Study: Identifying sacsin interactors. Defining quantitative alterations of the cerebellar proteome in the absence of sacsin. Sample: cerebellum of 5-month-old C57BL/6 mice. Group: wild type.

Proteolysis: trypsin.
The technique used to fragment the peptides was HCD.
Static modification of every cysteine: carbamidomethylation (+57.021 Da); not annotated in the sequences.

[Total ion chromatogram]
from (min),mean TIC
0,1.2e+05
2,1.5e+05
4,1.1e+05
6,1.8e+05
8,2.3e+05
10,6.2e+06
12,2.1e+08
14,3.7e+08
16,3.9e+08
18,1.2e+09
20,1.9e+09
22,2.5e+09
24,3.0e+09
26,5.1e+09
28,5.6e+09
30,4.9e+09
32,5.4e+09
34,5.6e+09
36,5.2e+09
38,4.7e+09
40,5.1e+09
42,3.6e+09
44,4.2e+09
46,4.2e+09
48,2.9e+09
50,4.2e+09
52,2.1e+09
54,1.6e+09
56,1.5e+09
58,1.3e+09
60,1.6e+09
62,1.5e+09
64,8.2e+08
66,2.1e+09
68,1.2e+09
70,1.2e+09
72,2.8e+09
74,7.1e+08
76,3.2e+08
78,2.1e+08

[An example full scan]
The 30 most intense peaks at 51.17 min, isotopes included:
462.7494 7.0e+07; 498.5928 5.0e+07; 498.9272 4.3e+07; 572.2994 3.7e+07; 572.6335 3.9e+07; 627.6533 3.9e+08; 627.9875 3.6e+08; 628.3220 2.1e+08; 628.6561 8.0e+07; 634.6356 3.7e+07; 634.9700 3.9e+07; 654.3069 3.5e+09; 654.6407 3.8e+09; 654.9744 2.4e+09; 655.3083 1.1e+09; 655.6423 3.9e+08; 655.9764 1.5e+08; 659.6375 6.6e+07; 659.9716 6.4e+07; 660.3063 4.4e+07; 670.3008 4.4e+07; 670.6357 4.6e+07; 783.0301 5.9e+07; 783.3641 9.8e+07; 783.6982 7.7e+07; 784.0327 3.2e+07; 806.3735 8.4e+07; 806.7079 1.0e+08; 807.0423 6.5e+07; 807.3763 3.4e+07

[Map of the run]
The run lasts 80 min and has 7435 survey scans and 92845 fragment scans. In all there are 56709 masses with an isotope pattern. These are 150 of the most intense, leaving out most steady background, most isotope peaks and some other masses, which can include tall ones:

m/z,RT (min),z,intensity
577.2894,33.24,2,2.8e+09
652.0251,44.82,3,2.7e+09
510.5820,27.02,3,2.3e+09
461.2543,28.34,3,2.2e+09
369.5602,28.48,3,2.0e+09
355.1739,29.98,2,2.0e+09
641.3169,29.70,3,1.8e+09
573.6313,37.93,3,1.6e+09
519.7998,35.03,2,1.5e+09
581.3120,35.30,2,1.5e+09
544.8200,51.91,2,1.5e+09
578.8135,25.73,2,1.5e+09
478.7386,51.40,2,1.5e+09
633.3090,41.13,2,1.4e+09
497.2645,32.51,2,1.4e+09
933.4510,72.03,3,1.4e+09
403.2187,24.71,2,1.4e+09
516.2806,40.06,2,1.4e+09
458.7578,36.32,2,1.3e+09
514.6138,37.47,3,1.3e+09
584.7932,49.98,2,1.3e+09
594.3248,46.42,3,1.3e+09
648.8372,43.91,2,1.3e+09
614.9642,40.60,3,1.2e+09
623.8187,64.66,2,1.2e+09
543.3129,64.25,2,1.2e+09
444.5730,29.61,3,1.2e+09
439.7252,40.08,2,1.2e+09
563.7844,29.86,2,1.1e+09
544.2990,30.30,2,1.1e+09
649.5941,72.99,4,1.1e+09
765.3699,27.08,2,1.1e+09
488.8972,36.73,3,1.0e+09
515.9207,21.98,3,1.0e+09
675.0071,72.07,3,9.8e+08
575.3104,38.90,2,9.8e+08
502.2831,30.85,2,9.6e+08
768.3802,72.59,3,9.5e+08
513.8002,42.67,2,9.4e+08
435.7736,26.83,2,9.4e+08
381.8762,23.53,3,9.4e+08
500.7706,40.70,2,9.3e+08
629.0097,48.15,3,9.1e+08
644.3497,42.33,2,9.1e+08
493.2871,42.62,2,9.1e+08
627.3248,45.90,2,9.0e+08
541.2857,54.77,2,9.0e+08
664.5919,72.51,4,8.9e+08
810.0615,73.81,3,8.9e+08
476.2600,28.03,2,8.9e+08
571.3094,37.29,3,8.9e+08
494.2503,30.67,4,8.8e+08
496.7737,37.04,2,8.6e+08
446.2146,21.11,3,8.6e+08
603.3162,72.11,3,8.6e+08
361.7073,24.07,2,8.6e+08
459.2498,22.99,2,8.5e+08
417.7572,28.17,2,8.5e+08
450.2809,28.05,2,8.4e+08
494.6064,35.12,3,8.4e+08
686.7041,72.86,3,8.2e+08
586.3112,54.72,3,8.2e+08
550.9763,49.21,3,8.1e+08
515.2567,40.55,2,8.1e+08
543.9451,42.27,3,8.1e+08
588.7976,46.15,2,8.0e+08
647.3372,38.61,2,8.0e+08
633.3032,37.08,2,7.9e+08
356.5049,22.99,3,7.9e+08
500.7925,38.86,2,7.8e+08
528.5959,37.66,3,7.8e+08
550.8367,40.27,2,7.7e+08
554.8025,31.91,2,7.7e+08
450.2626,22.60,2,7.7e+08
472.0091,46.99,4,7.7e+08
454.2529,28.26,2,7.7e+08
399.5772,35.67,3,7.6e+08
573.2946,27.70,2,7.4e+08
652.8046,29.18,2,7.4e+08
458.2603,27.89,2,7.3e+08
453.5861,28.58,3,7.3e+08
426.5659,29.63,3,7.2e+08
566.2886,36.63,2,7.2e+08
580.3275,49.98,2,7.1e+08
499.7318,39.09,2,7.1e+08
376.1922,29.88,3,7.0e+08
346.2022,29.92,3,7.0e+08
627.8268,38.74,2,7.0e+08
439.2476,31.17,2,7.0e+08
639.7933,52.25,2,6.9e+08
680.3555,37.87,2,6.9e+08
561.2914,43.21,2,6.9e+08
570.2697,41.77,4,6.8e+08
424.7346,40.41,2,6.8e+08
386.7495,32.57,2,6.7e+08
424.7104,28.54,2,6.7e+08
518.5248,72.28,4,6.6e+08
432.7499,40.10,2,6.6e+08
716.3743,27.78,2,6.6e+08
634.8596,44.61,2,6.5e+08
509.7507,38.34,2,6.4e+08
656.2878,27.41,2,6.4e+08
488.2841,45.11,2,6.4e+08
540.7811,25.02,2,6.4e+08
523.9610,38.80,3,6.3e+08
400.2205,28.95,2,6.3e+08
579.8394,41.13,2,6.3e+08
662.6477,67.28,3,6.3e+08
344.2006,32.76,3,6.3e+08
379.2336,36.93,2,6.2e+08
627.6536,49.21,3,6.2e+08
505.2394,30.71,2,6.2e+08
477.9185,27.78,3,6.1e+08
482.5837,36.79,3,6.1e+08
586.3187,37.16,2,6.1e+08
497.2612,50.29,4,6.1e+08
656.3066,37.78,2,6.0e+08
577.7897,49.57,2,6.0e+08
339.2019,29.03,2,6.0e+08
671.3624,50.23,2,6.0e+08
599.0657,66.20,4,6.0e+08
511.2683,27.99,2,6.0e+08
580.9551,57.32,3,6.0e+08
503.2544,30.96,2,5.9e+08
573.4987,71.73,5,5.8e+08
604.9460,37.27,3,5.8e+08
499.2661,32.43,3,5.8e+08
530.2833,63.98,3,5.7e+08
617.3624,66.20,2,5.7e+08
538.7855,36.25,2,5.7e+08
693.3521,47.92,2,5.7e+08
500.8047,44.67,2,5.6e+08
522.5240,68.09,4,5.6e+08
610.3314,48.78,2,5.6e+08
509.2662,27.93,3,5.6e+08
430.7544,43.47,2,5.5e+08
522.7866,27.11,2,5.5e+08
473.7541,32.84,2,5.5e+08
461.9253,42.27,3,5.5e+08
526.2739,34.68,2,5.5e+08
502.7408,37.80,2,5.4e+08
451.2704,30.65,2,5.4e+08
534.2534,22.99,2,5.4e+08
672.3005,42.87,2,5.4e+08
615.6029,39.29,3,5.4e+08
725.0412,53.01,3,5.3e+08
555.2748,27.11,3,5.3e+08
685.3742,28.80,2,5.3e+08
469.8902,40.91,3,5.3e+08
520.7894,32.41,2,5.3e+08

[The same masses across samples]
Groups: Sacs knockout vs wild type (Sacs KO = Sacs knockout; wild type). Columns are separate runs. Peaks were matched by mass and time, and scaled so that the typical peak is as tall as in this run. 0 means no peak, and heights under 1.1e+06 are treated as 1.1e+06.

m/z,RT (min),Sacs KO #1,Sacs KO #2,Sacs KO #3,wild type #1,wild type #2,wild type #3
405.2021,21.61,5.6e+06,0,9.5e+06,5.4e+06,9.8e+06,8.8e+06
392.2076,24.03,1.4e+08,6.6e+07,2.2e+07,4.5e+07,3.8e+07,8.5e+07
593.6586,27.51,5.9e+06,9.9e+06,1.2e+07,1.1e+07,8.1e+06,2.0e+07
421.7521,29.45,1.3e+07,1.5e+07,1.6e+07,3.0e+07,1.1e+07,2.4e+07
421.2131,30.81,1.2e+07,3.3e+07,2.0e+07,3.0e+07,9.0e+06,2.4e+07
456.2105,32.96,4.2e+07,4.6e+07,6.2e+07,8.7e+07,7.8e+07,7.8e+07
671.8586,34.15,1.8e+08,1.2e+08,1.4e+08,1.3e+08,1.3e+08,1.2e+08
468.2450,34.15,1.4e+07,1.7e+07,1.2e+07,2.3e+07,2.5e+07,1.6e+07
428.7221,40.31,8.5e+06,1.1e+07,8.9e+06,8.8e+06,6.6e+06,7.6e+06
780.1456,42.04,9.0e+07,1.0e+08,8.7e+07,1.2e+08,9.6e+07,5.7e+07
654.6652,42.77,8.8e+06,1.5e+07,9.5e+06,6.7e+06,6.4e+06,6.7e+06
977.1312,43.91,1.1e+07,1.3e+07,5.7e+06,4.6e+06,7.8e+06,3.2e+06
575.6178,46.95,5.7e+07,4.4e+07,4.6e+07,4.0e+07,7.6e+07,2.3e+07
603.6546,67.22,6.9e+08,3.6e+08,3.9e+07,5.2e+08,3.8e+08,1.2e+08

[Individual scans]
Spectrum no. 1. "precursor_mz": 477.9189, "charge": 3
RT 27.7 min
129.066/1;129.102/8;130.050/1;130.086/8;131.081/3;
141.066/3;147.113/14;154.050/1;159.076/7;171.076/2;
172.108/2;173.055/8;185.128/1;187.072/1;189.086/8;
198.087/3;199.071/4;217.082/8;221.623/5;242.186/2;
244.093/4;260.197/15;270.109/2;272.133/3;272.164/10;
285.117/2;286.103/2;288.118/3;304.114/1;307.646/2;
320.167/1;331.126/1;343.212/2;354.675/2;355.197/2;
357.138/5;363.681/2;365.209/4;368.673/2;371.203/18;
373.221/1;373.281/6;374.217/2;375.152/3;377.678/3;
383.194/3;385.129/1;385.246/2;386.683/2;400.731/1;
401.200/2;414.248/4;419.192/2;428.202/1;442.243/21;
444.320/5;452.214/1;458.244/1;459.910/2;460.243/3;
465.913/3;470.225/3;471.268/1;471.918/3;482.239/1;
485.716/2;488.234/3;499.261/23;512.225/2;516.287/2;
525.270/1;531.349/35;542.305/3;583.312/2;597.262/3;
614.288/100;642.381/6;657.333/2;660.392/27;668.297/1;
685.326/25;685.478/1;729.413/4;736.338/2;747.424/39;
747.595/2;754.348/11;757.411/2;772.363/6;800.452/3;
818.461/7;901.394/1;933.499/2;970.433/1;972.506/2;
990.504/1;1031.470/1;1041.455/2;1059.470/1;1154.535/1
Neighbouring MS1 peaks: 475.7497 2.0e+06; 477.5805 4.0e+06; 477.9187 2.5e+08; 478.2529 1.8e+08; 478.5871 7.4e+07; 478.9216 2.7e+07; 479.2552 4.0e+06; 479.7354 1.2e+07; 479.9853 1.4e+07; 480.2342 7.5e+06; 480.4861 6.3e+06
Annotation: [(147.113, "y1"), (260.197, "y2"), (373.281, "y3"), (444.320, "y4"), (531.349, "y5"), (660.392, "y6"), (747.424, "y7"), (374.217, "y7++"), (818.461, "y8"), (990.504, "y10"), (272.133, "b2"), (371.203, "b3"), (442.243, "b4"), (221.623, "b4++"), (499.261, "b5"), (614.288, "b6"), (307.646, "b6++"), (685.326, "b7"), (772.363, "b8"), (386.683, "b8++"), (901.394, "b9"), (1059.470, "b11"), (129.102, "y1-H2O"), (130.086, "y1-NH3"), (242.186, "y2-H2O"), (642.381, "y6-H2O"), (729.413, "y7-H2O"), (365.209, "y7-H2O++"), (800.452, "y8-H2O"), (400.731, "y8-H2O++"), (458.244, "y9-H2O++"), (972.506, "y10-H2O"), (482.239, "b5-NH3"), (597.262, "b6-NH3"), (668.297, "b7-NH3"), (754.348, "b8-H2O"), (377.678, "b8-H2O++"), (485.716, "b10-H2O++"), (1041.455, "b11-H2O"), (1154.535, "b12-H2O"), (343.212, "a3"), (414.248, "a4"), (471.268, "a5"), (657.333, "a7"), (1031.470, "a11"), (471.918, "prec-H2O+++"), (129.066, "internal AG"), (131.081, "internal AS-CO"), (141.066, "internal AS-H2O"), (159.076, "internal AS"), (173.055, "internal GD"), (185.128, "internal AL"), (187.072, "internal DA"), (189.086, "internal SE-CO"), (199.071, "internal SE-H2O"), (217.082, "internal SE"), (244.093, "internal AGD"), (270.109, "internal ASE-H2O"), (286.103, "internal SES-H2O"), (288.118, "internal ASE"), (304.114, "internal SES"), (331.126, "internal GDAS"), (375.152, "internal ASES"), (385.246, "internal SALL"), (401.200, "internal ESAL")]
Proposed sequence: RDVAGDASESALLK
ID confidence: 99%
Source protein: Sodium/potassium-transporting ATPase subunit alpha-3 (Atp1a3, Q6PIC6)

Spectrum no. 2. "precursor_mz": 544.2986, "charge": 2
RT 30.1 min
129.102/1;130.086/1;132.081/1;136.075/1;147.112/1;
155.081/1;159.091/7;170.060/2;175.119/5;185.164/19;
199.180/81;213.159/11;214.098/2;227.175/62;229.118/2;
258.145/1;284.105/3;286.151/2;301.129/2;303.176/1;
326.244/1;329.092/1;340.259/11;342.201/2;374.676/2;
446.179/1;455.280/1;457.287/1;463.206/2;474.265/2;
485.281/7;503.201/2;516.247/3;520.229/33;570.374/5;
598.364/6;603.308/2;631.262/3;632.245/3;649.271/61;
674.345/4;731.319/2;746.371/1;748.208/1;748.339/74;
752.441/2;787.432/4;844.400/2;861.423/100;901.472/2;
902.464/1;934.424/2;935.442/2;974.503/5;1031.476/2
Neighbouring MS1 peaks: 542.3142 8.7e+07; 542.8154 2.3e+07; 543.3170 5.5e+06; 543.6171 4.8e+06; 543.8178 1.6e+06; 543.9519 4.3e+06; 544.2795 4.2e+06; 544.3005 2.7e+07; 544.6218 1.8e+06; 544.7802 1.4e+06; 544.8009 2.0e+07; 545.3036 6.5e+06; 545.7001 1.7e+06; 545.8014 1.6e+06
Annotation: [(175.119, "y1"), (303.176, "y2"), (463.206, "y3"), (520.229, "y4"), (649.271, "y5"), (748.339, "y6"), (374.676, "y6++"), (861.423, "y7"), (974.503, "y8"), (227.175, "b2"), (340.259, "b3"), (286.151, "y2-NH3"), (446.179, "y3-NH3"), (503.201, "y4-NH3"), (631.262, "y5-H2O"), (632.245, "y5-NH3"), (731.319, "y6-NH3"), (844.400, "y7-NH3"), (199.180, "a2"), (185.164, "internal IV-CO"), (213.159, "internal IV"), (229.118, "internal VE"), (326.244, "internal IIV"), (342.201, "internal IVE")]
Proposed sequence: LIIVEGCQR
ID confidence: 99%
Source protein: Sodium/potassium-transporting ATPase subunit alpha-2 (Atp1a2, Q6PIE5) (or a close relative)
Probable second peptide in the scan: RVASALPGMENVQEK (3+, m/z 543.62): y1 147.112, b5 485.281, b6 598.364, y6 746.371, b8 752.441, y8 934.424, y9 1031.476

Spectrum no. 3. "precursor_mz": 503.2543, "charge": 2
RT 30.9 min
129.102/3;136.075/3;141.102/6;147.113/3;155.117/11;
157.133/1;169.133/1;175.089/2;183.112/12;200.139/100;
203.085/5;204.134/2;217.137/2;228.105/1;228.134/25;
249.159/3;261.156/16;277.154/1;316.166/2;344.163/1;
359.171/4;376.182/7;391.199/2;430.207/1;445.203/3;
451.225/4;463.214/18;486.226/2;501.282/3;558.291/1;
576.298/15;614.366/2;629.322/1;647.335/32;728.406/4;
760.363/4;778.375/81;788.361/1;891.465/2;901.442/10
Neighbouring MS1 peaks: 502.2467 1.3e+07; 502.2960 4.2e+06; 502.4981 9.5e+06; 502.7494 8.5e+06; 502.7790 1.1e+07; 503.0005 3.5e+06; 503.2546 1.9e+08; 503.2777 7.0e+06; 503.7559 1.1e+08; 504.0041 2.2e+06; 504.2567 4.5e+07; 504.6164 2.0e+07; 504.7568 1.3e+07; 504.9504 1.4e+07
Annotation: [(147.113, "y1"), (204.134, "y2"), (261.156, "y3"), (376.182, "y4"), (463.214, "y5"), (576.298, "y6"), (647.335, "y7"), (778.375, "y8"), (891.465, "y9"), (228.134, "b2"), (359.171, "b3"), (430.207, "b4"), (129.102, "y1-H2O"), (445.203, "y5-H2O"), (558.291, "y6-H2O"), (629.322, "y7-H2O"), (760.363, "y8-H2O"), (200.139, "a2"), (175.089, "internal MA-CO"), (203.085, "internal MA"), (316.166, "internal IMA")]
Proposed sequence: NIMALSDGGK
ID confidence: 99%
Source protein: Calbindin (Calb1, P12658)

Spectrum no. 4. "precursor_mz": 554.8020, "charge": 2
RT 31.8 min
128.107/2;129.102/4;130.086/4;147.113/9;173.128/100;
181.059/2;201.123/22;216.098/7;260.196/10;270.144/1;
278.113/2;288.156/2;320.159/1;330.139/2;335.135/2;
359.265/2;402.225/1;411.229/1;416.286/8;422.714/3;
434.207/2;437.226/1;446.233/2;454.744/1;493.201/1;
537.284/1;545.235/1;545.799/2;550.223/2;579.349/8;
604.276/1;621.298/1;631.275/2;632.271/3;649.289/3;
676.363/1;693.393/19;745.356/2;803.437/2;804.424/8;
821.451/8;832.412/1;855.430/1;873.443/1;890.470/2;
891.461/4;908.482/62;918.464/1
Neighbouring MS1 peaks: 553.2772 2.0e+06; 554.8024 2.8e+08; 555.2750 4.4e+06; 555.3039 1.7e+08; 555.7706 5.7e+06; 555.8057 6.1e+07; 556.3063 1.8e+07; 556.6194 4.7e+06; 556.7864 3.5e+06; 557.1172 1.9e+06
Annotation: [(147.113, "y1"), (260.196, "y2"), (359.265, "y3"), (416.286, "y4"), (579.349, "y5"), (693.393, "y6"), (821.451, "y7"), (411.229, "y7++"), (908.482, "y8"), (454.744, "y8++"), (201.123, "b2"), (288.156, "b3"), (129.102, "y1-H2O"), (130.086, "y1-NH3"), (676.363, "y6-NH3"), (804.424, "y7-NH3"), (890.470, "y8-H2O"), (891.461, "y8-NH3"), (446.233, "y8-NH3++"), (270.144, "b3-H2O"), (173.128, "a2"), (545.799, "prec-H2O++"), (216.098, "internal SQ"), (278.113, "internal NY"), (320.159, "internal YGV"), (330.139, "internal SQN"), (335.135, "internal NYG"), (434.207, "internal NYGV"), (493.201, "internal SQNY")]
Proposed sequence: SLSQNYGVLK
ID confidence: 99%
Source protein: Peroxiredoxin-2 (Prdx2, Q61171)

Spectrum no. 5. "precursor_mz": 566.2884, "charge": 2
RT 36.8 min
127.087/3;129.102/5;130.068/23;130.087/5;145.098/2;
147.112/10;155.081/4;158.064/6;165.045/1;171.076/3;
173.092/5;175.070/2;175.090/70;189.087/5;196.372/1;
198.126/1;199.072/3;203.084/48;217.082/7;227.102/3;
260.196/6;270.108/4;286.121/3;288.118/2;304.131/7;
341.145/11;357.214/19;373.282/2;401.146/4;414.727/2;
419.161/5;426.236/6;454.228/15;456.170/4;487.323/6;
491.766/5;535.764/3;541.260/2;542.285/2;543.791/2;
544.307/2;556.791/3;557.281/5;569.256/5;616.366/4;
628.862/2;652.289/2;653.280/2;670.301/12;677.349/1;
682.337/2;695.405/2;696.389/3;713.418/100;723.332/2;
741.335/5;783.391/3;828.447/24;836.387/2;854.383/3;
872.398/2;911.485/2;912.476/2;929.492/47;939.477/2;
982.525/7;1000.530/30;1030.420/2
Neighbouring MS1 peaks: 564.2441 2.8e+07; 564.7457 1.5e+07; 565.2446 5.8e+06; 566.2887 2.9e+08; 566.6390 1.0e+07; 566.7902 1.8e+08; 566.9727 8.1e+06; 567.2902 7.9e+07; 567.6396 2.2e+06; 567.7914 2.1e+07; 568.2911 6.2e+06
Annotation: [(147.112, "y1"), (260.196, "y2"), (373.282, "y3"), (487.323, "y4"), (616.366, "y5"), (713.418, "y6"), (357.214, "y6++"), (828.447, "y7"), (414.727, "y7++"), (929.492, "y8"), (1000.530, "y9"), (203.084, "b2"), (304.131, "b3"), (419.161, "b4"), (129.102, "y1-H2O"), (130.087, "y1-NH3"), (695.405, "y6-H2O"), (696.389, "y6-NH3"), (911.485, "y8-H2O"), (912.476, "y8-NH3"), (982.525, "y9-H2O"), (491.766, "y9-H2O++"), (286.121, "b3-H2O"), (401.146, "b4-H2O"), (854.383, "b8-H2O"), (175.090, "a2"), (557.281, "prec-H2O++"), (145.098, "internal AT-CO"), (155.081, "internal AT-H2O"), (173.092, "internal AT"), (189.087, "internal TD-CO"), (199.072, "internal TD-H2O"), (217.082, "internal TD"), (227.102, "internal PE"), (270.108, "internal ATD-H2O"), (288.118, "internal ATD"), (341.145, "internal PEN"), (454.228, "internal PENI"), (456.170, "internal DPEN")]
Proposed sequence: MATDPENIIK
ID confidence: 99%
Source protein: Synaptophysin (Syp, Q62277)

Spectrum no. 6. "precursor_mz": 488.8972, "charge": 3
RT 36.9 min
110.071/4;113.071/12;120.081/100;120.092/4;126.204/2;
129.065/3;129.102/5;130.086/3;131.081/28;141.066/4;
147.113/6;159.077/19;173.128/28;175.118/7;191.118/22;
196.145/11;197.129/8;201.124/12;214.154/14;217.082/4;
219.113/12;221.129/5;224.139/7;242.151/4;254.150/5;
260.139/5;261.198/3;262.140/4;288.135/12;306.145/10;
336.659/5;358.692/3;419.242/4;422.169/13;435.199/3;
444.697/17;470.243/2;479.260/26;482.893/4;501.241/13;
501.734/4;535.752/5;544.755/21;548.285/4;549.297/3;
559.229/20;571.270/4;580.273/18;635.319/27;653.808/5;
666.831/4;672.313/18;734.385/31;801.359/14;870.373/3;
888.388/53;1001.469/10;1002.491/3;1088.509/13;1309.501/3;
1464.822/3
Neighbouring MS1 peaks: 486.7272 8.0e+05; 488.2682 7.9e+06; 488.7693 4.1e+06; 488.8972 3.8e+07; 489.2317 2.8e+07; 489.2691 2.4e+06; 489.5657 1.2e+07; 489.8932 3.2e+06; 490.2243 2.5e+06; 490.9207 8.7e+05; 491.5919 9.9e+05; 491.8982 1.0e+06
Annotation: [(147.113, "y1"), (262.140, "y2"), (422.169, "y3"), (559.229, "y4"), (672.313, "y5"), (336.659, "y5++"), (801.359, "y6"), (888.388, "y7"), (444.697, "y7++"), (1001.469, "y8"), (501.241, "y8++"), (1088.509, "y9"), (544.755, "y9++"), (580.273, "y10++"), (653.808, "y11++"), (159.077, "b2"), (306.145, "b3"), (129.102, "y1-H2O"), (130.086, "y1-NH3"), (870.373, "y7-H2O"), (535.752, "y9-H2O++"), (571.270, "y10-H2O++"), (141.066, "b2-H2O"), (288.135, "b3-H2O"), (131.081, "a2"), (482.893, "prec-H2O+++"), (173.128, "internal SL-CO"), (191.118, "internal FA-CO"), (201.124, "internal SL"), (217.082, "internal SE"), (219.113, "internal FA"), (110.071, "immonium H"), (120.081, "immonium F")]
Proposed sequence: GTFASLSELHCDK
ID confidence: 99%
Source protein: Hemoglobin subunit beta-1 (Hbb-b1, P02088) (or a close relative)

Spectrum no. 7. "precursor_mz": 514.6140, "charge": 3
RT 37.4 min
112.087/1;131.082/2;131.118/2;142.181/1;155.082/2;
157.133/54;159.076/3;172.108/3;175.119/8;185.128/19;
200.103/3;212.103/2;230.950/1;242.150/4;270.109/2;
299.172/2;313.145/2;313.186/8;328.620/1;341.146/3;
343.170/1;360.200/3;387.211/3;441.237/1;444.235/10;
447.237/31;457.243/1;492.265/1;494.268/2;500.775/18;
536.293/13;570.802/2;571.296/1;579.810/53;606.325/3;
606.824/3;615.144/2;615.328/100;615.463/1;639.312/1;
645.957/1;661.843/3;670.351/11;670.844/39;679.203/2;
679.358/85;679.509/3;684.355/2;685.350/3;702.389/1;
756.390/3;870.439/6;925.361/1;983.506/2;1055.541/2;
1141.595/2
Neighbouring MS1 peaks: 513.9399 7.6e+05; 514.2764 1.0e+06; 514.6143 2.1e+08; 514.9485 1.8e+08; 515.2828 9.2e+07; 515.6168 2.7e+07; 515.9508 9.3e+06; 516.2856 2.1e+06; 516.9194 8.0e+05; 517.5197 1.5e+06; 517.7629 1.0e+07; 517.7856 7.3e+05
Annotation: [(175.119, "y1"), (360.200, "y3"), (387.211, "y6++"), (444.235, "y7++"), (500.775, "y8++"), (536.293, "y9++"), (579.810, "y10++"), (615.328, "y11++"), (679.358, "y12++"), (185.128, "b2"), (313.186, "b3"), (684.355, "b13++"), (343.170, "y3-NH3"), (685.350, "y5-NH3"), (756.390, "y6-NH3"), (870.439, "y7-NH3"), (983.506, "y8-NH3"), (492.265, "y8-NH3++"), (1141.595, "y10-NH3"), (570.802, "y10-H2O++"), (571.296, "y10-NH3++"), (606.325, "y11-H2O++"), (670.351, "y12-H2O++"), (670.844, "y12-NH3++"), (157.133, "a2"), (131.082, "internal AS-CO"), (159.076, "internal AS"), (172.108, "internal QA-CO"), (200.103, "internal QA"), (242.150, "internal LQ"), (299.172, "internal ALN"), (112.087, "immonium R-NH3"), (606.824, "y11-H2O++ isotope")]
Proposed sequence: ALQASALNAWRGQR
ID confidence: 99%
Source protein: Fructose-bisphosphate aldolase C (Aldoc, P05063)

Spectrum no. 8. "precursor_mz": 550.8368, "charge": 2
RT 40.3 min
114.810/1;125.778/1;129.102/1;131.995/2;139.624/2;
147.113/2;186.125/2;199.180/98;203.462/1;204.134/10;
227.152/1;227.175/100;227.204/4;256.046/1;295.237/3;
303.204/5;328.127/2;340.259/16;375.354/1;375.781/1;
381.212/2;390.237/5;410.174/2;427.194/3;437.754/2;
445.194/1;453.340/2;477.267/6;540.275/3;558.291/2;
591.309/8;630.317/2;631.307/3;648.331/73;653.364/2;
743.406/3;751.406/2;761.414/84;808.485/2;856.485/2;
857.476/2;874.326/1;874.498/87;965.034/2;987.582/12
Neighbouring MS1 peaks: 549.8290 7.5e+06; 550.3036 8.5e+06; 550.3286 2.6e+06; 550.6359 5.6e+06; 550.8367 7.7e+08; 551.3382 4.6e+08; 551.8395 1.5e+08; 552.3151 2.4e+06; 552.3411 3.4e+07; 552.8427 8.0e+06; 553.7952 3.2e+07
Annotation: [(147.113, "y1"), (204.134, "y2"), (303.204, "y3"), (390.237, "y4"), (477.267, "y5"), (591.309, "y6"), (648.331, "y7"), (761.414, "y8"), (381.212, "y8++"), (874.498, "y9"), (437.754, "y9++"), (987.582, "y10"), (227.175, "b2"), (340.259, "b3"), (453.340, "b4"), (129.102, "y1-H2O"), (186.125, "y2-H2O"), (630.317, "y7-H2O"), (631.307, "y7-NH3"), (743.406, "y8-H2O"), (856.485, "y9-H2O"), (857.476, "y9-NH3"), (199.180, "a2")]
Proposed sequence: ILIIGNSSVGK
ID confidence: 55%
Alternative assignments: LLIIGNSSVGK (20%); LLLIGNSSVGK (20%)
Source protein: Ras-related protein Rab-3A (Rab3a, P63011) (or a close relative)

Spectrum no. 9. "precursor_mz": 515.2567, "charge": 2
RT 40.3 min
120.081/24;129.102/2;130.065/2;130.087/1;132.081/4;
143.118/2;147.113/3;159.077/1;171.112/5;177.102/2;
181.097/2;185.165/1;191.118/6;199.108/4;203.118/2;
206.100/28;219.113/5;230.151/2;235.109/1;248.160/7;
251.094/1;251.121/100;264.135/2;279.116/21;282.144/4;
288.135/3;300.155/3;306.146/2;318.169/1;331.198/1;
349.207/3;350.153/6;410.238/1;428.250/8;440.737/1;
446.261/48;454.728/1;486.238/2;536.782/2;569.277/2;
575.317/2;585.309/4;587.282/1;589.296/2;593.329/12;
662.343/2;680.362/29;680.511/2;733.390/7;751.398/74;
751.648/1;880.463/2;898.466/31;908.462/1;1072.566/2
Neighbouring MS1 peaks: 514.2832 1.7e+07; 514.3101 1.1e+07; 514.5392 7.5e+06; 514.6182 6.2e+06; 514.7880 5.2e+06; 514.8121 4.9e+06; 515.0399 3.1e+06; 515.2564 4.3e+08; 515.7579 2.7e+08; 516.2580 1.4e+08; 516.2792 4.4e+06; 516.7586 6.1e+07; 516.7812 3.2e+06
Annotation: [(147.113, "y1"), (248.160, "y2"), (349.207, "y3"), (446.261, "y4"), (593.329, "y5"), (680.362, "y6"), (751.398, "y7"), (898.466, "y8"), (279.116, "b2"), (350.153, "b3"), (129.102, "y1-H2O"), (130.087, "y1-NH3"), (230.151, "y2-H2O"), (331.198, "y3-H2O"), (428.250, "y4-H2O"), (575.317, "y5-H2O"), (733.390, "y7-H2O"), (880.463, "y8-H2O"), (251.121, "a2"), (159.077, "internal AS"), (171.112, "internal PT-CO"), (181.097, "internal PT-H2O"), (191.118, "internal FA-CO"), (199.108, "internal PT"), (219.113, "internal FA"), (235.109, "internal SF"), (282.144, "internal PTT-H2O"), (288.135, "internal FAS-H2O"), (300.155, "internal PTT"), (306.146, "internal FAS"), (120.081, "immonium F")]
Proposed sequence: MFASFPTTK
ID confidence: 99%
Source protein: Hemoglobin subunit alpha (Hba, P01942) (or a close relative)

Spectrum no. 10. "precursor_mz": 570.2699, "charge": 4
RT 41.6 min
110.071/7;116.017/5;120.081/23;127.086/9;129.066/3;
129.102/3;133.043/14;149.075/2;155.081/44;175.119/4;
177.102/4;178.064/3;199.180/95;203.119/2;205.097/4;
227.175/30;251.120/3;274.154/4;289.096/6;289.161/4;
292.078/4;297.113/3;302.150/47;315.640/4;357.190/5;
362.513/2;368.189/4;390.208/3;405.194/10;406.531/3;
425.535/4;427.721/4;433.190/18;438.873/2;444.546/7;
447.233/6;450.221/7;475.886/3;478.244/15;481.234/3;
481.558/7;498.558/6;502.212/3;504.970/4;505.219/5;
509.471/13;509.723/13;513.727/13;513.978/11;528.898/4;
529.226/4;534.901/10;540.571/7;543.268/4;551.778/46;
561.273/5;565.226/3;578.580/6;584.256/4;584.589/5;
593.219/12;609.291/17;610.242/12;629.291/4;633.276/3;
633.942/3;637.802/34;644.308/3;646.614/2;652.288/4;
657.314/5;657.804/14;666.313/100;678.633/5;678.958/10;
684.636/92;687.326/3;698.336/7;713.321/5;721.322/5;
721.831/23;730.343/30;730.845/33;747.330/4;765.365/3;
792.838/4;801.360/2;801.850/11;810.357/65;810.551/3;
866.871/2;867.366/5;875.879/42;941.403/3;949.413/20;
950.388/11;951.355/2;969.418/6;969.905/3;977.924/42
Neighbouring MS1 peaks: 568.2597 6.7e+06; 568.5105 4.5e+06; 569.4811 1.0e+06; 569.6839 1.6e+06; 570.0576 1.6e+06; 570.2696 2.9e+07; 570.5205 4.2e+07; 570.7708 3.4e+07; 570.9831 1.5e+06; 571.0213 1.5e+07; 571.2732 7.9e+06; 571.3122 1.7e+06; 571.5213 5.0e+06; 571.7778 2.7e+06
Annotation: [(175.119, "y1"), (289.161, "y3"), (390.208, "y4"), (447.233, "y5"), (561.273, "y6"), (698.336, "y7"), (427.721, "y8++"), (478.244, "y9++"), (551.778, "y10++"), (368.189, "y10+++"), (609.291, "y11++"), (406.531, "y11+++"), (637.802, "y12++"), (425.535, "y12+++"), (666.313, "y13++"), (444.546, "y13+++"), (730.343, "y14++"), (810.357, "y15++"), (540.571, "y15+++"), (875.879, "y16++"), (584.256, "y16+++"), (949.413, "y17++"), (633.276, "y17+++"), (977.924, "y18++"), (652.288, "y18+++"), (684.636, "y19+++"), (513.727, "y19++++"), (227.175, "b2"), (543.268, "y6-H2O"), (629.291, "y12-NH3++"), (657.314, "y13-H2O++"), (657.804, "y13-NH3++"), (721.831, "y14-NH3++"), (801.360, "y15-H2O++"), (801.850, "y15-NH3++"), (866.871, "y16-H2O++"), (867.366, "y16-NH3++"), (969.418, "y18-NH3++"), (199.180, "a2"), (127.086, "internal PG-CO"), (155.081, "internal PG"), (177.102, "internal GF-CO"), (205.097, "internal GF"), (289.096, "internal CQ"), (292.078, "internal MC"), (302.150, "internal PGF"), (433.190, "internal PGFM"), (593.219, "internal PGFMC"), (110.071, "immonium H"), (120.081, "immonium F"), (133.043, "immonium C(cam)"), (513.978, "y19++++ isotope"), (584.589, "y16+++ isotope"), (730.845, "y14++ isotope")]
Proposed sequence: IIPGFMCQGGDFTRHNGTGGR
ID confidence: 99%
Source protein: Peptidyl-prolyl cis-trans isomerase A (Ppia, P17742)

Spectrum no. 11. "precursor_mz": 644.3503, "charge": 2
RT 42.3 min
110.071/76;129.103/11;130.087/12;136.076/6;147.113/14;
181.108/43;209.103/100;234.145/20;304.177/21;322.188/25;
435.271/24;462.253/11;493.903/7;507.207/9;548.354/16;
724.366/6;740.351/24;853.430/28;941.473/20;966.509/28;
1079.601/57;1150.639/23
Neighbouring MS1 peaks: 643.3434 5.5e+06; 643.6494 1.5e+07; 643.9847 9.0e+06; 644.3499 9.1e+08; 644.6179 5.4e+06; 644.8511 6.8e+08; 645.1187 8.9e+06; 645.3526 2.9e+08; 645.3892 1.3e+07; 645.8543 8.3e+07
Annotation: [(147.113, "y1"), (234.145, "y2"), (462.253, "y4"), (740.351, "y6"), (853.430, "y7"), (966.509, "y8"), (1079.601, "y9"), (1150.639, "y10"), (209.103, "b2"), (322.188, "b3"), (435.271, "b4"), (548.354, "b5"), (941.473, "b8"), (129.103, "y1-H2O"), (130.087, "y1-NH3"), (304.177, "b3-H2O"), (181.108, "a2"), (507.207, "internal IYDD"), (110.071, "immonium H"), (136.076, "immonium Y")]
Proposed sequence: HALIIYDDLSK
ID confidence: 99%
Source protein: ATP synthase F(1) complex subunit alpha, mitochondrial (Atp5f1a, Q03265)

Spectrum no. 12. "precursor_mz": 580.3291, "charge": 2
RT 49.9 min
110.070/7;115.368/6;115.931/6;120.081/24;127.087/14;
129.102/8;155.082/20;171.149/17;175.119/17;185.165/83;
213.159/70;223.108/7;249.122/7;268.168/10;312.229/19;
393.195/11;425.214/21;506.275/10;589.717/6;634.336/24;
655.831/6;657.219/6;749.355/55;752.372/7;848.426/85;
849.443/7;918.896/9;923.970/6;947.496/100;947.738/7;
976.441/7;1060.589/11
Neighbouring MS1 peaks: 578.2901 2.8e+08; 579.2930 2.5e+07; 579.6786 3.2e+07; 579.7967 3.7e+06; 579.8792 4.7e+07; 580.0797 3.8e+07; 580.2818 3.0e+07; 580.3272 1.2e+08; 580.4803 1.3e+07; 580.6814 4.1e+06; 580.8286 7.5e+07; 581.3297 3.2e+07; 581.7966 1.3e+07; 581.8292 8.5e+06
Annotation: [(175.119, "y1"), (393.195, "y3"), (506.275, "y4"), (634.336, "y5"), (749.355, "y6"), (848.426, "y7"), (947.496, "y8"), (1060.589, "y9"), (213.159, "b2"), (312.229, "b3"), (185.165, "a2")]
Proposed sequence: VLVVDQLSMR
ID confidence: 99%
Source protein: Syntaxin-binding protein 1 (Stxbp1, O08599)

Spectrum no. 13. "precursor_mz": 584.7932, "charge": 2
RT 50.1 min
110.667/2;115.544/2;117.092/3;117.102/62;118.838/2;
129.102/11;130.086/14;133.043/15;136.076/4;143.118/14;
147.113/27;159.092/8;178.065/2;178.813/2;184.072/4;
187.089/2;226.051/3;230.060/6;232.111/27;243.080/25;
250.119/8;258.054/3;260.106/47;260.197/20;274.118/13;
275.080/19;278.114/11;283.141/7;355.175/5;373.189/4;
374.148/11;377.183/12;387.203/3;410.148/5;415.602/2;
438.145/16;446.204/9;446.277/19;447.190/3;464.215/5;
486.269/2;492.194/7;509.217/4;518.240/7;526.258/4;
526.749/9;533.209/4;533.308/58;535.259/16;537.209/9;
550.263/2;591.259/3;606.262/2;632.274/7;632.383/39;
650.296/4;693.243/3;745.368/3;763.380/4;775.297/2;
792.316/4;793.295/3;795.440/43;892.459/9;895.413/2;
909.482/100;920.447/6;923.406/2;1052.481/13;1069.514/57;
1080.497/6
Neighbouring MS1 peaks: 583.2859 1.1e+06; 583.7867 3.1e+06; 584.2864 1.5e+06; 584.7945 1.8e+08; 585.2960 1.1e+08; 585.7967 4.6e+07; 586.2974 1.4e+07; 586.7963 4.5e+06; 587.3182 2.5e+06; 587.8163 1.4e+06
Annotation: [(147.113, "y1"), (260.197, "y2"), (446.277, "y3"), (533.308, "y4"), (795.440, "y6"), (909.482, "y7"), (1069.514, "y8"), (535.259, "y8++"), (260.106, "b2"), (374.148, "b3"), (537.209, "b4"), (129.102, "y1-H2O"), (130.086, "y1-NH3"), (892.459, "y7-NH3"), (1052.481, "y8-NH3"), (526.258, "y8-H2O++"), (526.749, "y8-NH3++"), (232.111, "a2"), (509.217, "a4"), (250.119, "internal NY-CO"), (274.118, "internal SW"), (275.080, "internal CN"), (278.114, "internal NY"), (355.175, "internal VSW-H2O"), (373.189, "internal VSW"), (377.183, "internal NYV"), (387.203, "internal SWI"), (438.145, "internal CNY"), (464.215, "internal NYVS"), (486.269, "internal VSWI"), (133.043, "immonium C(cam)"), (136.076, "immonium Y"), (159.092, "immonium W")]
Proposed sequence: VCNYVSWIK
ID confidence: 99%
Source protein: Serine protease 1 (PRSS1, P00760, Bos taurus), a common contaminant

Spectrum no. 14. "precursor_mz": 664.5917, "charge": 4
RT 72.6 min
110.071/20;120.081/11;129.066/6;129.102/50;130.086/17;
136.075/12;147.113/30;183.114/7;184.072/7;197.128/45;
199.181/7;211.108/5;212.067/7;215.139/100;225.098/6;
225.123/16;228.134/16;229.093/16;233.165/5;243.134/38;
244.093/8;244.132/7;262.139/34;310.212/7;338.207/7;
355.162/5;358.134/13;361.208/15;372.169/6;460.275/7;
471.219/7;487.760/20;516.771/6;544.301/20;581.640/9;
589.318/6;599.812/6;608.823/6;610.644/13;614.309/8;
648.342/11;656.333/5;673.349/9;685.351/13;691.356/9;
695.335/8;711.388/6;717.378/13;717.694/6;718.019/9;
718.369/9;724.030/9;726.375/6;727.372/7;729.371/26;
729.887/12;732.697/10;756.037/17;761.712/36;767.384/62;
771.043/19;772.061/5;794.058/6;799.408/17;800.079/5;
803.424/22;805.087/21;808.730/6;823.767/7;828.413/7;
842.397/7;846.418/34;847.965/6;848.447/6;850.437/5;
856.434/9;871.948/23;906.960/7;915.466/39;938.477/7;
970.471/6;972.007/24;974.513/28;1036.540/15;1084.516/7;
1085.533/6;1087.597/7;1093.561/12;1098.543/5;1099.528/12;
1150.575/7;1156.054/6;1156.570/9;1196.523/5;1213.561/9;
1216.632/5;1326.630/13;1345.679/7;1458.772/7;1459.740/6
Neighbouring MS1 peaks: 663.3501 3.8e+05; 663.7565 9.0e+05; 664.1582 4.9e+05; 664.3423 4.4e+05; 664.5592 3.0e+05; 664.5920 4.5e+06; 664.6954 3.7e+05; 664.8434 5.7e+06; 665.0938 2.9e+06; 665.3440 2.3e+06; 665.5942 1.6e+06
Annotation: [(147.113, "y1"), (262.139, "y2"), (361.208, "y3"), (460.275, "y4"), (589.318, "y5"), (717.378, "y6"), (846.418, "y7"), (974.513, "y8"), (487.760, "y8++"), (1087.597, "y9"), (544.301, "y9++"), (1216.632, "y10"), (608.823, "y10++"), (1345.679, "y11"), (673.349, "y11++"), (1458.772, "y12"), (729.887, "y12++"), (803.424, "y13++"), (871.948, "y14++"), (581.640, "y14+++"), (915.466, "y15++"), (610.644, "y15+++"), (972.007, "y16++"), (648.342, "y16+++"), (691.356, "y17+++"), (1093.561, "y18++"), (729.371, "y18+++"), (1150.575, "y19++"), (767.384, "y19+++"), (243.134, "b2"), (1098.543, "b18++"), (732.697, "b18+++"), (129.102, "y1-H2O"), (130.086, "y1-NH3"), (828.413, "y7-H2O"), (599.812, "y10-H2O++"), (906.960, "y15-NH3++"), (225.123, "b2-H2O"), (338.207, "b3-H2O"), (695.335, "b6-H2O"), (215.139, "a2"), (225.098, "internal SH"), (228.134, "internal IN"), (229.093, "internal NN"), (244.093, "internal NE"), (358.134, "internal NNE"), (372.169, "internal SHF"), (471.219, "internal INNE"), (110.071, "immonium H"), (120.081, "immonium F")]
Proposed sequence: ELINNELSHFLEEIKEQEVVDK
ID confidence: 99%
Source protein: Protein S100-B (S100b, P50114)

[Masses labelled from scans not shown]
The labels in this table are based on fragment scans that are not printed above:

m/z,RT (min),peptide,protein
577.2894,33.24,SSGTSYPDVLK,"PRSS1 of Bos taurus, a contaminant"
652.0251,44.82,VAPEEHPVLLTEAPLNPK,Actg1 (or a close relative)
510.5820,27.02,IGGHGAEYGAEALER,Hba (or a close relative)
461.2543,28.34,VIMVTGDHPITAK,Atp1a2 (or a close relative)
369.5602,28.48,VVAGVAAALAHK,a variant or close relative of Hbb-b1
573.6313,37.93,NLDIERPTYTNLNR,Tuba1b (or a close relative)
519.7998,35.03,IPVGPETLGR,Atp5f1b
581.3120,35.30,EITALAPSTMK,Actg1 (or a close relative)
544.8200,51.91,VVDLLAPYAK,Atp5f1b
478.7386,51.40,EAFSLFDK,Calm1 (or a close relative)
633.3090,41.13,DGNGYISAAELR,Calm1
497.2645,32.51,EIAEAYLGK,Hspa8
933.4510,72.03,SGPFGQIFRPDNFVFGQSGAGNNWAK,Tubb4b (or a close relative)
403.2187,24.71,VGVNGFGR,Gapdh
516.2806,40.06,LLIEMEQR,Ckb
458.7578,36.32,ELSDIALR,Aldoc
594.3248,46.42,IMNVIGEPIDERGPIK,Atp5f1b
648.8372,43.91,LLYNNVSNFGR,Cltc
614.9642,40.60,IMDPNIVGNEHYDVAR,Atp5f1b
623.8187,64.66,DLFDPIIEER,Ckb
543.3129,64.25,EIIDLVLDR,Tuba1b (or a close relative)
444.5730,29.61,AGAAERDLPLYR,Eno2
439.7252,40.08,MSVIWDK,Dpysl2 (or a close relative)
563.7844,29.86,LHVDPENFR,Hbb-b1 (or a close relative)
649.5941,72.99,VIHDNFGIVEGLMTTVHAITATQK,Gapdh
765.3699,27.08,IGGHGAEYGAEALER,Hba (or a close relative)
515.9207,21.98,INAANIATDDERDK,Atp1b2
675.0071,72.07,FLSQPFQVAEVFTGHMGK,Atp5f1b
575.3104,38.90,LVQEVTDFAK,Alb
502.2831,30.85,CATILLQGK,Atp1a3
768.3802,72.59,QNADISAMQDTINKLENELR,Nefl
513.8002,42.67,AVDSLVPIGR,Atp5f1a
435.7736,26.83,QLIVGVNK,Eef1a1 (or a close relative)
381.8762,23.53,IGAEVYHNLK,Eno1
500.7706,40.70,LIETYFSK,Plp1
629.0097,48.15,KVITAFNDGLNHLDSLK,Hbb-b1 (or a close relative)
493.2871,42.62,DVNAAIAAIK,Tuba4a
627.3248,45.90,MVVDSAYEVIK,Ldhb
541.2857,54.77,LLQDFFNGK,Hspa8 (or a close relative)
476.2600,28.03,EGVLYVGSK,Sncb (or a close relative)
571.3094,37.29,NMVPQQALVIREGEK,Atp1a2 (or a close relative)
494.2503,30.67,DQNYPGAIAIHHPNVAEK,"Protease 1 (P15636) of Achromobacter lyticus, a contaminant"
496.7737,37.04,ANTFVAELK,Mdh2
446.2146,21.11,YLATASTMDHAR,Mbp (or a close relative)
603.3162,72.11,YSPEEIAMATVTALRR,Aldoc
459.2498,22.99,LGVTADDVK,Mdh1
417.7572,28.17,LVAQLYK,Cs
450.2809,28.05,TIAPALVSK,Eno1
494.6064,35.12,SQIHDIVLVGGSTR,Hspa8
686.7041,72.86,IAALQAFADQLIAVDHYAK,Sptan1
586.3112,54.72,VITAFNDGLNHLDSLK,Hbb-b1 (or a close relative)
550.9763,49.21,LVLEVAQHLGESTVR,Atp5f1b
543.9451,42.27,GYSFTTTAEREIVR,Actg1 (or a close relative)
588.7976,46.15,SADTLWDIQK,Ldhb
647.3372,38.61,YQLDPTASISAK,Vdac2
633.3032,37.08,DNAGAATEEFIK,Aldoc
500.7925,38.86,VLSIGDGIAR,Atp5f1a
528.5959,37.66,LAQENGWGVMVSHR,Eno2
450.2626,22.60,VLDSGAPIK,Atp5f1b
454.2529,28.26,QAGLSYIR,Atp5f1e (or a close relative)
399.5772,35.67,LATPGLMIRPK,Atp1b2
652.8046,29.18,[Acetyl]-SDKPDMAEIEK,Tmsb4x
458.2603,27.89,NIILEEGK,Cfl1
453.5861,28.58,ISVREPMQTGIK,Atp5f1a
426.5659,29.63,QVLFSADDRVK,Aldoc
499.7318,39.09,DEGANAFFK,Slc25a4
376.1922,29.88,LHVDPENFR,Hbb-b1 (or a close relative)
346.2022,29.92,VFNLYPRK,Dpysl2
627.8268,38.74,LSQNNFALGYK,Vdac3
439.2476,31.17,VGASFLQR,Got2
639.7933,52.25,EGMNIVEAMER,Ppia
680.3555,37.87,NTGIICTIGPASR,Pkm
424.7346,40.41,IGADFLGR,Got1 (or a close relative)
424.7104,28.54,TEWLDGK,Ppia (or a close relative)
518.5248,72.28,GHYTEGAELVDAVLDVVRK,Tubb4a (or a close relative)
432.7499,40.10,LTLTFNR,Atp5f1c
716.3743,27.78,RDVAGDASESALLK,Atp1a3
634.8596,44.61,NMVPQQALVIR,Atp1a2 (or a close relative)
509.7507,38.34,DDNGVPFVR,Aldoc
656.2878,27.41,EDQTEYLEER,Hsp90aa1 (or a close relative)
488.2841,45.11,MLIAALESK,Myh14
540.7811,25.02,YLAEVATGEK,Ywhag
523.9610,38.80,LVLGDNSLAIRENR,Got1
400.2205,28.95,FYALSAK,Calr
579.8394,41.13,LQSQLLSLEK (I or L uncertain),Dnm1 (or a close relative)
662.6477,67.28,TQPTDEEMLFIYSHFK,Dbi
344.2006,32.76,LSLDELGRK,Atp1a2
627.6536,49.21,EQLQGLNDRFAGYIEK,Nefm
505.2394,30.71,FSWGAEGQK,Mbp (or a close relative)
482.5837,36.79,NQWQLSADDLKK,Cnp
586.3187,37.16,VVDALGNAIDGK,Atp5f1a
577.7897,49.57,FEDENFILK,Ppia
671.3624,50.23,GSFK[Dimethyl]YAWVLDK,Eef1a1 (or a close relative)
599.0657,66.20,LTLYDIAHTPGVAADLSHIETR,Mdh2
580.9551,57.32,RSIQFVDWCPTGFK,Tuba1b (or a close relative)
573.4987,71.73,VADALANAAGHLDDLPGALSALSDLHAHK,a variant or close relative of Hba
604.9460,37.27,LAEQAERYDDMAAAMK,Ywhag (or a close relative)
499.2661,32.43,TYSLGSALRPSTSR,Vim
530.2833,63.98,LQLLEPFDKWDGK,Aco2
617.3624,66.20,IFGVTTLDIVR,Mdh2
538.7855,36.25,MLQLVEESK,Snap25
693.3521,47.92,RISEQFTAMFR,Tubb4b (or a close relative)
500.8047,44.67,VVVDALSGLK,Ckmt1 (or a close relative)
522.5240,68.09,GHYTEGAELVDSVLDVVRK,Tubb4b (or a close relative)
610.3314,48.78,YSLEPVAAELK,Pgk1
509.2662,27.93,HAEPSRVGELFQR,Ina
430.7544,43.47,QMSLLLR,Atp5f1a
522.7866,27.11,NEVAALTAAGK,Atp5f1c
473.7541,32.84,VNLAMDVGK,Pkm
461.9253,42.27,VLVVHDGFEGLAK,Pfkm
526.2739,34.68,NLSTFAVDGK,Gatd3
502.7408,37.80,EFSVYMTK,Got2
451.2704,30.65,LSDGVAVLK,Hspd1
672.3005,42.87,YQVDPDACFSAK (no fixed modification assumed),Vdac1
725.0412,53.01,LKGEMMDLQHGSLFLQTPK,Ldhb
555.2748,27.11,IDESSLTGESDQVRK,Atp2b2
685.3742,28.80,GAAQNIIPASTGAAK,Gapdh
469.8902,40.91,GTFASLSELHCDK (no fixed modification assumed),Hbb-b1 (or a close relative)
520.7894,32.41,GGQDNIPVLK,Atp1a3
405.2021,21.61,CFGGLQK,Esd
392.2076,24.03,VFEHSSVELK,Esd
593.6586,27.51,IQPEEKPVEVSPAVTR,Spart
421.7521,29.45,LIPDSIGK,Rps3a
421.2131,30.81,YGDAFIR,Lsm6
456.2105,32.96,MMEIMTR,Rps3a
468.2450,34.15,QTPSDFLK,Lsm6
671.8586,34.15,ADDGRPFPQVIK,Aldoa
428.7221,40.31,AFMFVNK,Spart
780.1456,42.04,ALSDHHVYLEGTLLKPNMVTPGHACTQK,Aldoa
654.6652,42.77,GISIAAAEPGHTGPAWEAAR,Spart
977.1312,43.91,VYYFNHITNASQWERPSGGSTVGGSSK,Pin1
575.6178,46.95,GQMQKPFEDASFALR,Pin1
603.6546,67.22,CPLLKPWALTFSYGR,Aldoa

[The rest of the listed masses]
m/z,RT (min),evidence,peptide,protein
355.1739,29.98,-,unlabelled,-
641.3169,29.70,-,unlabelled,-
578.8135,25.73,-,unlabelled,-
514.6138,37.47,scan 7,ALQASALNAWRGQR,Aldoc
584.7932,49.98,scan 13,VCNYVSWIK,"PRSS1 of Bos taurus, a contaminant"
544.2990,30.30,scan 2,LIIVEGCQR,Atp1a2 (or a close relative)
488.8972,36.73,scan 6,GTFASLSELHCDK,Hbb-b1 (or a close relative)
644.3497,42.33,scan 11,HALIIYDDLSK,Atp5f1a
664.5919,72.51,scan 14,ELINNELSHFLEEIKEQEVVDK,S100b
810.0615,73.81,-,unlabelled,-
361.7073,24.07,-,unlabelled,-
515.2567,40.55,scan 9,MFASFPTTK,Hba (or a close relative)
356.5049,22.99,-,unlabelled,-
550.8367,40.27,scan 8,ILIIGNSSVGK (I or L uncertain),Rab3a (or a close relative)
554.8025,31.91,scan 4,SLSQNYGVLK,Prdx2
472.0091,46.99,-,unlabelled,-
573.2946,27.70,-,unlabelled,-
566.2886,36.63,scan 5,MATDPENIIK,Syp
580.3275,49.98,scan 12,VLVVDQLSMR,Stxbp1
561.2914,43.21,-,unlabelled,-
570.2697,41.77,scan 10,IIPGFMCQGGDFTRHNGTGGR,Ppia
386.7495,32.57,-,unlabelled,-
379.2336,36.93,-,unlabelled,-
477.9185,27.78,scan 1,RDVAGDASESALLK,Atp1a3
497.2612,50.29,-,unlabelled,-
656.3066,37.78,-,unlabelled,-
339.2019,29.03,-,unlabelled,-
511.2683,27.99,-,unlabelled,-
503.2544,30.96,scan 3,NIMALSDGGK,Calb1
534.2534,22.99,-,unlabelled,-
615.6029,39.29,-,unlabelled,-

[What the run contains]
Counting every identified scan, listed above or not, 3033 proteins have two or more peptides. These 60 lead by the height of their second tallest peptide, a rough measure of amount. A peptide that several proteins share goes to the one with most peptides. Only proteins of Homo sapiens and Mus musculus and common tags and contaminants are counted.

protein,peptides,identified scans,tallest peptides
"Hemoglobin subunit beta-1 (Hbb-b1, P02088)",36,263,2.2e+09 2.0e+09 1.1e+09
"Tubulin alpha-1B chain (Tuba1b, P05213) (or a close relative)",51,295,2.1e+09 1.6e+09 1.2e+09
"ATP synthase F(1) complex catalytic subunit beta, mitochondrial (Atp5f1b, P56480)",53,262,1.5e+09 1.5e+09 1.3e+09
"Actin, cytoplasmic 2 (Actg1, P63260)",47,159,2.7e+09 1.5e+09 1.5e+09
"Tubulin beta-4B chain (Tubb4b, P68372)",47,405,1.6e+09 1.4e+09 7.4e+08
"Calmodulin-1 (Calm1, P0DP26)",10,32,1.5e+09 1.4e+09 2.1e+08
"Serine protease 1 (PRSS1, P00760, Bos taurus), a common contaminant",19,195,2.8e+09 1.3e+09 1.2e+09
"Fructose-bisphosphate aldolase C (Aldoc, P05063)",41,105,1.3e+09 1.3e+09 8.6e+08
"Creatine kinase B-type (Ckb, Q04447)",41,277,1.4e+09 1.2e+09 5.5e+08
"Isoform 4 of Myelin basic protein (Mbp, P04370-4)",40,161,2.7e+09 1.2e+09 8.6e+08
"Dihydropyrimidinase-related protein 2 (Dpysl2, O08553)",38,234,1.2e+09 1.1e+09 9.3e+08
"Sodium/potassium-transporting ATPase subunit alpha-2 (Atp1a2, Q6PIE5)",71,210,2.2e+09 1.1e+09 8.9e+08
"Glyceraldehyde-3-phosphate dehydrogenase (Gapdh, P16858)",25,149,1.4e+09 1.1e+09 5.3e+08
"ATP synthase F(1) complex subunit alpha, mitochondrial (Atp5f1a, Q03265)",53,159,9.4e+08 9.1e+08 7.8e+08
"Heat shock cognate 71 kDa protein (Hspa8, P63017)",44,108,1.4e+09 9.0e+08 8.4e+08
"Protease 1 (P15636, Achromobacter lyticus), a common contaminant",23,102,2.2e+09 8.8e+08 3.3e+08
"Alpha-enolase (Eno1, P17182)",39,121,9.4e+08 8.4e+08 4.4e+08
"Hemoglobin subunit alpha (Hba, P01942)",28,147,2.3e+09 8.1e+08 5.8e+08
"L-lactate dehydrogenase B chain (Ldhb, P16125)",19,97,9.0e+08 8.0e+08 5.3e+08
"Gamma-enolase (Eno2, P17183)",24,77,1.2e+09 7.8e+08 4.2e+08
"Sodium/potassium-transporting ATPase subunit beta-2 (Atp1b2, P14231)",19,56,1.0e+09 7.6e+08 4.3e+08
"ADP/ATP translocase 1 (Slc25a4, P48962)",23,46,7.9e+08 7.1e+08 4.4e+08
"Peptidyl-prolyl cis-trans isomerase A (Ppia, P17742)",18,116,6.9e+08 6.8e+08 6.7e+08
"Sodium/potassium-transporting ATPase subunit alpha-3 (Atp1a3, Q6PIC6)",37,137,9.6e+08 6.6e+08 5.3e+08
"14-3-3 protein gamma (Ywhag, P61982)",17,32,9.4e+08 6.4e+08 5.8e+08
"Aspartate aminotransferase, cytoplasmic (Got1, P05201)",35,74,6.8e+08 6.3e+08 5.0e+08
"Malate dehydrogenase, mitochondrial (Mdh2, P08249)",31,81,8.6e+08 6.0e+08 5.7e+08
"Elongation factor 1-alpha 1 (Eef1a1, P10126)",26,81,9.4e+08 6.0e+08 3.2e+08
"Neurofilament medium polypeptide (Nefm, P08553)",60,103,6.2e+08 5.6e+08 3.2e+08
"Pyruvate kinase PKM (Pkm, P52480)",58,188,6.9e+08 5.5e+08 4.3e+08
"Histone H2A type 1-B (H2ac4, C0HKE1) (or a close relative)",11,135,1.6e+09 5.5e+08 3.2e+08
"ATP synthase F(1) complex subunit gamma, mitochondrial (Atp5f1c, Q91VR2)",16,37,6.6e+08 5.5e+08 4.0e+08
"Aspartate aminotransferase, mitochondrial (Got2, P05202)",32,76,7.0e+08 5.4e+08 5.1e+08
"Non-selective voltage-gated ion channel VDAC1 (Vdac1, Q60932)",19,49,5.4e+08 5.3e+08 3.2e+08
"Calretinin (Calb2, Q08331)",15,42,6.8e+08 5.3e+08 4.8e+08
"Calbindin (Calb1, P12658)",25,57,5.9e+08 5.1e+08 5.0e+08
"Syntaxin-binding protein 1 (Stxbp1, O08599)",48,119,7.1e+08 5.0e+08 4.9e+08
"Albumin (Alb, P07724)",39,102,9.8e+08 5.0e+08 4.7e+08
"Dynamin-1 (Dnm1, P39053)",57,144,6.3e+08 4.9e+08 3.2e+08
"Phosphoglycerate kinase 1 (Pgk1, P09411)",32,82,5.6e+08 4.9e+08 4.6e+08
"Alpha-internexin (Ina, P46660)",45,77,5.6e+08 4.9e+08 4.4e+08
"Heat shock protein HSP 90-beta (Hsp90ab1, P11499)",31,64,5.1e+08 4.9e+08 4.2e+08
"Triosephosphate isomerase (Tpi1, P17751)",20,47,8.8e+08 4.9e+08 4.3e+08
"Aconitate hydratase, mitochondrial (Aco2, Q99KI0)",49,123,5.7e+08 4.7e+08 2.3e+08
"Neurofilament light polypeptide (Nefl, P08551)",41,84,9.5e+08 4.7e+08 3.5e+08
"Peroxiredoxin-2 (Prdx2, Q61171)",10,16,7.7e+08 4.7e+08 3.8e+07
"60 kDa heat shock protein, mitochondrial (Hspd1, P63038)",30,55,5.4e+08 4.5e+08 3.3e+08
"Beta-synuclein (Sncb, Q91ZZ3)",5,19,8.9e+08 4.5e+08 1.6e+07
"Glutathione S-transferase Mu 1 (Gstm1, P10649)",22,51,6.6e+08 4.4e+08 2.6e+08
"Histone H2B type 1-C/E/G (H2bc4, Q6ZWY9) (or a close relative)",12,48,4.8e+08 4.4e+08 4.0e+08
"Malate dehydrogenase, cytoplasmic (Mdh1, P14152)",20,49,8.5e+08 4.3e+08 2.6e+08
"14-3-3 protein zeta/delta (Ywhaz, P63101)",27,58,1.3e+09 4.1e+08 3.6e+08
"Ras-related protein Rab-3A (Rab3a, P63011)",13,40,7.7e+08 4.1e+08 3.3e+08
"Citrate synthase, mitochondrial (Cs, Q9CZU6)",16,28,8.5e+08 4.1e+08 1.3e+08
"Tubulin alpha-4A chain (Tuba4a, P68368)",10,24,9.1e+08 4.1e+08 3.0e+08
"Endophilin-A1 (Sh3gl2, Q62420)",17,42,5.0e+08 4.0e+08 1.7e+08
"Glutamate dehydrogenase 1, mitochondrial (Glud1, P26443)",37,71,4.2e+08 3.9e+08 3.4e+08
"Isocitrate dehydrogenase [NAD] subunit alpha, mitochondrial (Idh3a, Q9D6R2)",16,55,4.1e+08 3.9e+08 3.1e+08
"14-3-3 protein eta (Ywhah, P68510)",12,22,4.9e+08 3.9e+08 3.8e+08
"Heat shock protein HSP 90-alpha (Hsp90aa1, P07901)",40,109,6.4e+08 3.8e+08 3.3e+08

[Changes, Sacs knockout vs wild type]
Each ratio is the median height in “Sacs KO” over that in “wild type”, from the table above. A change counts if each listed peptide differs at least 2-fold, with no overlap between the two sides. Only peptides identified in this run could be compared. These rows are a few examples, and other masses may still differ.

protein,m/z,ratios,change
"Peptidyl-prolyl cis-trans isomerase NIMA-interacting 1 (Pin1, Q9QUR7)","575.6178, 977.1312","1.1, 2.4",no clear difference
"Spartin (Spart, Q8R1X6)","593.6586, 428.7221, 654.6652","0.9, 1.2, 1.4",no clear difference
"S-formylglutathione hydrolase (Esd, Q9R0P3)","392.2076, 405.2021","1.47, 0.64",no clear difference
"Fructose-bisphosphate aldolase A (Aldoa, P05064)","603.6546, 671.8586, 780.1456","0.95, 1.1, 0.94",no clear difference
"U6 snRNA-associated Sm-like protein LSm6 (Lsm6, P62313)","421.2131, 468.2450","0.83, 0.61",no clear difference
"Small ribosomal subunit protein eS1 (Rps3a, P97351)","456.2105, 421.7521","0.59, 0.62",no clear difference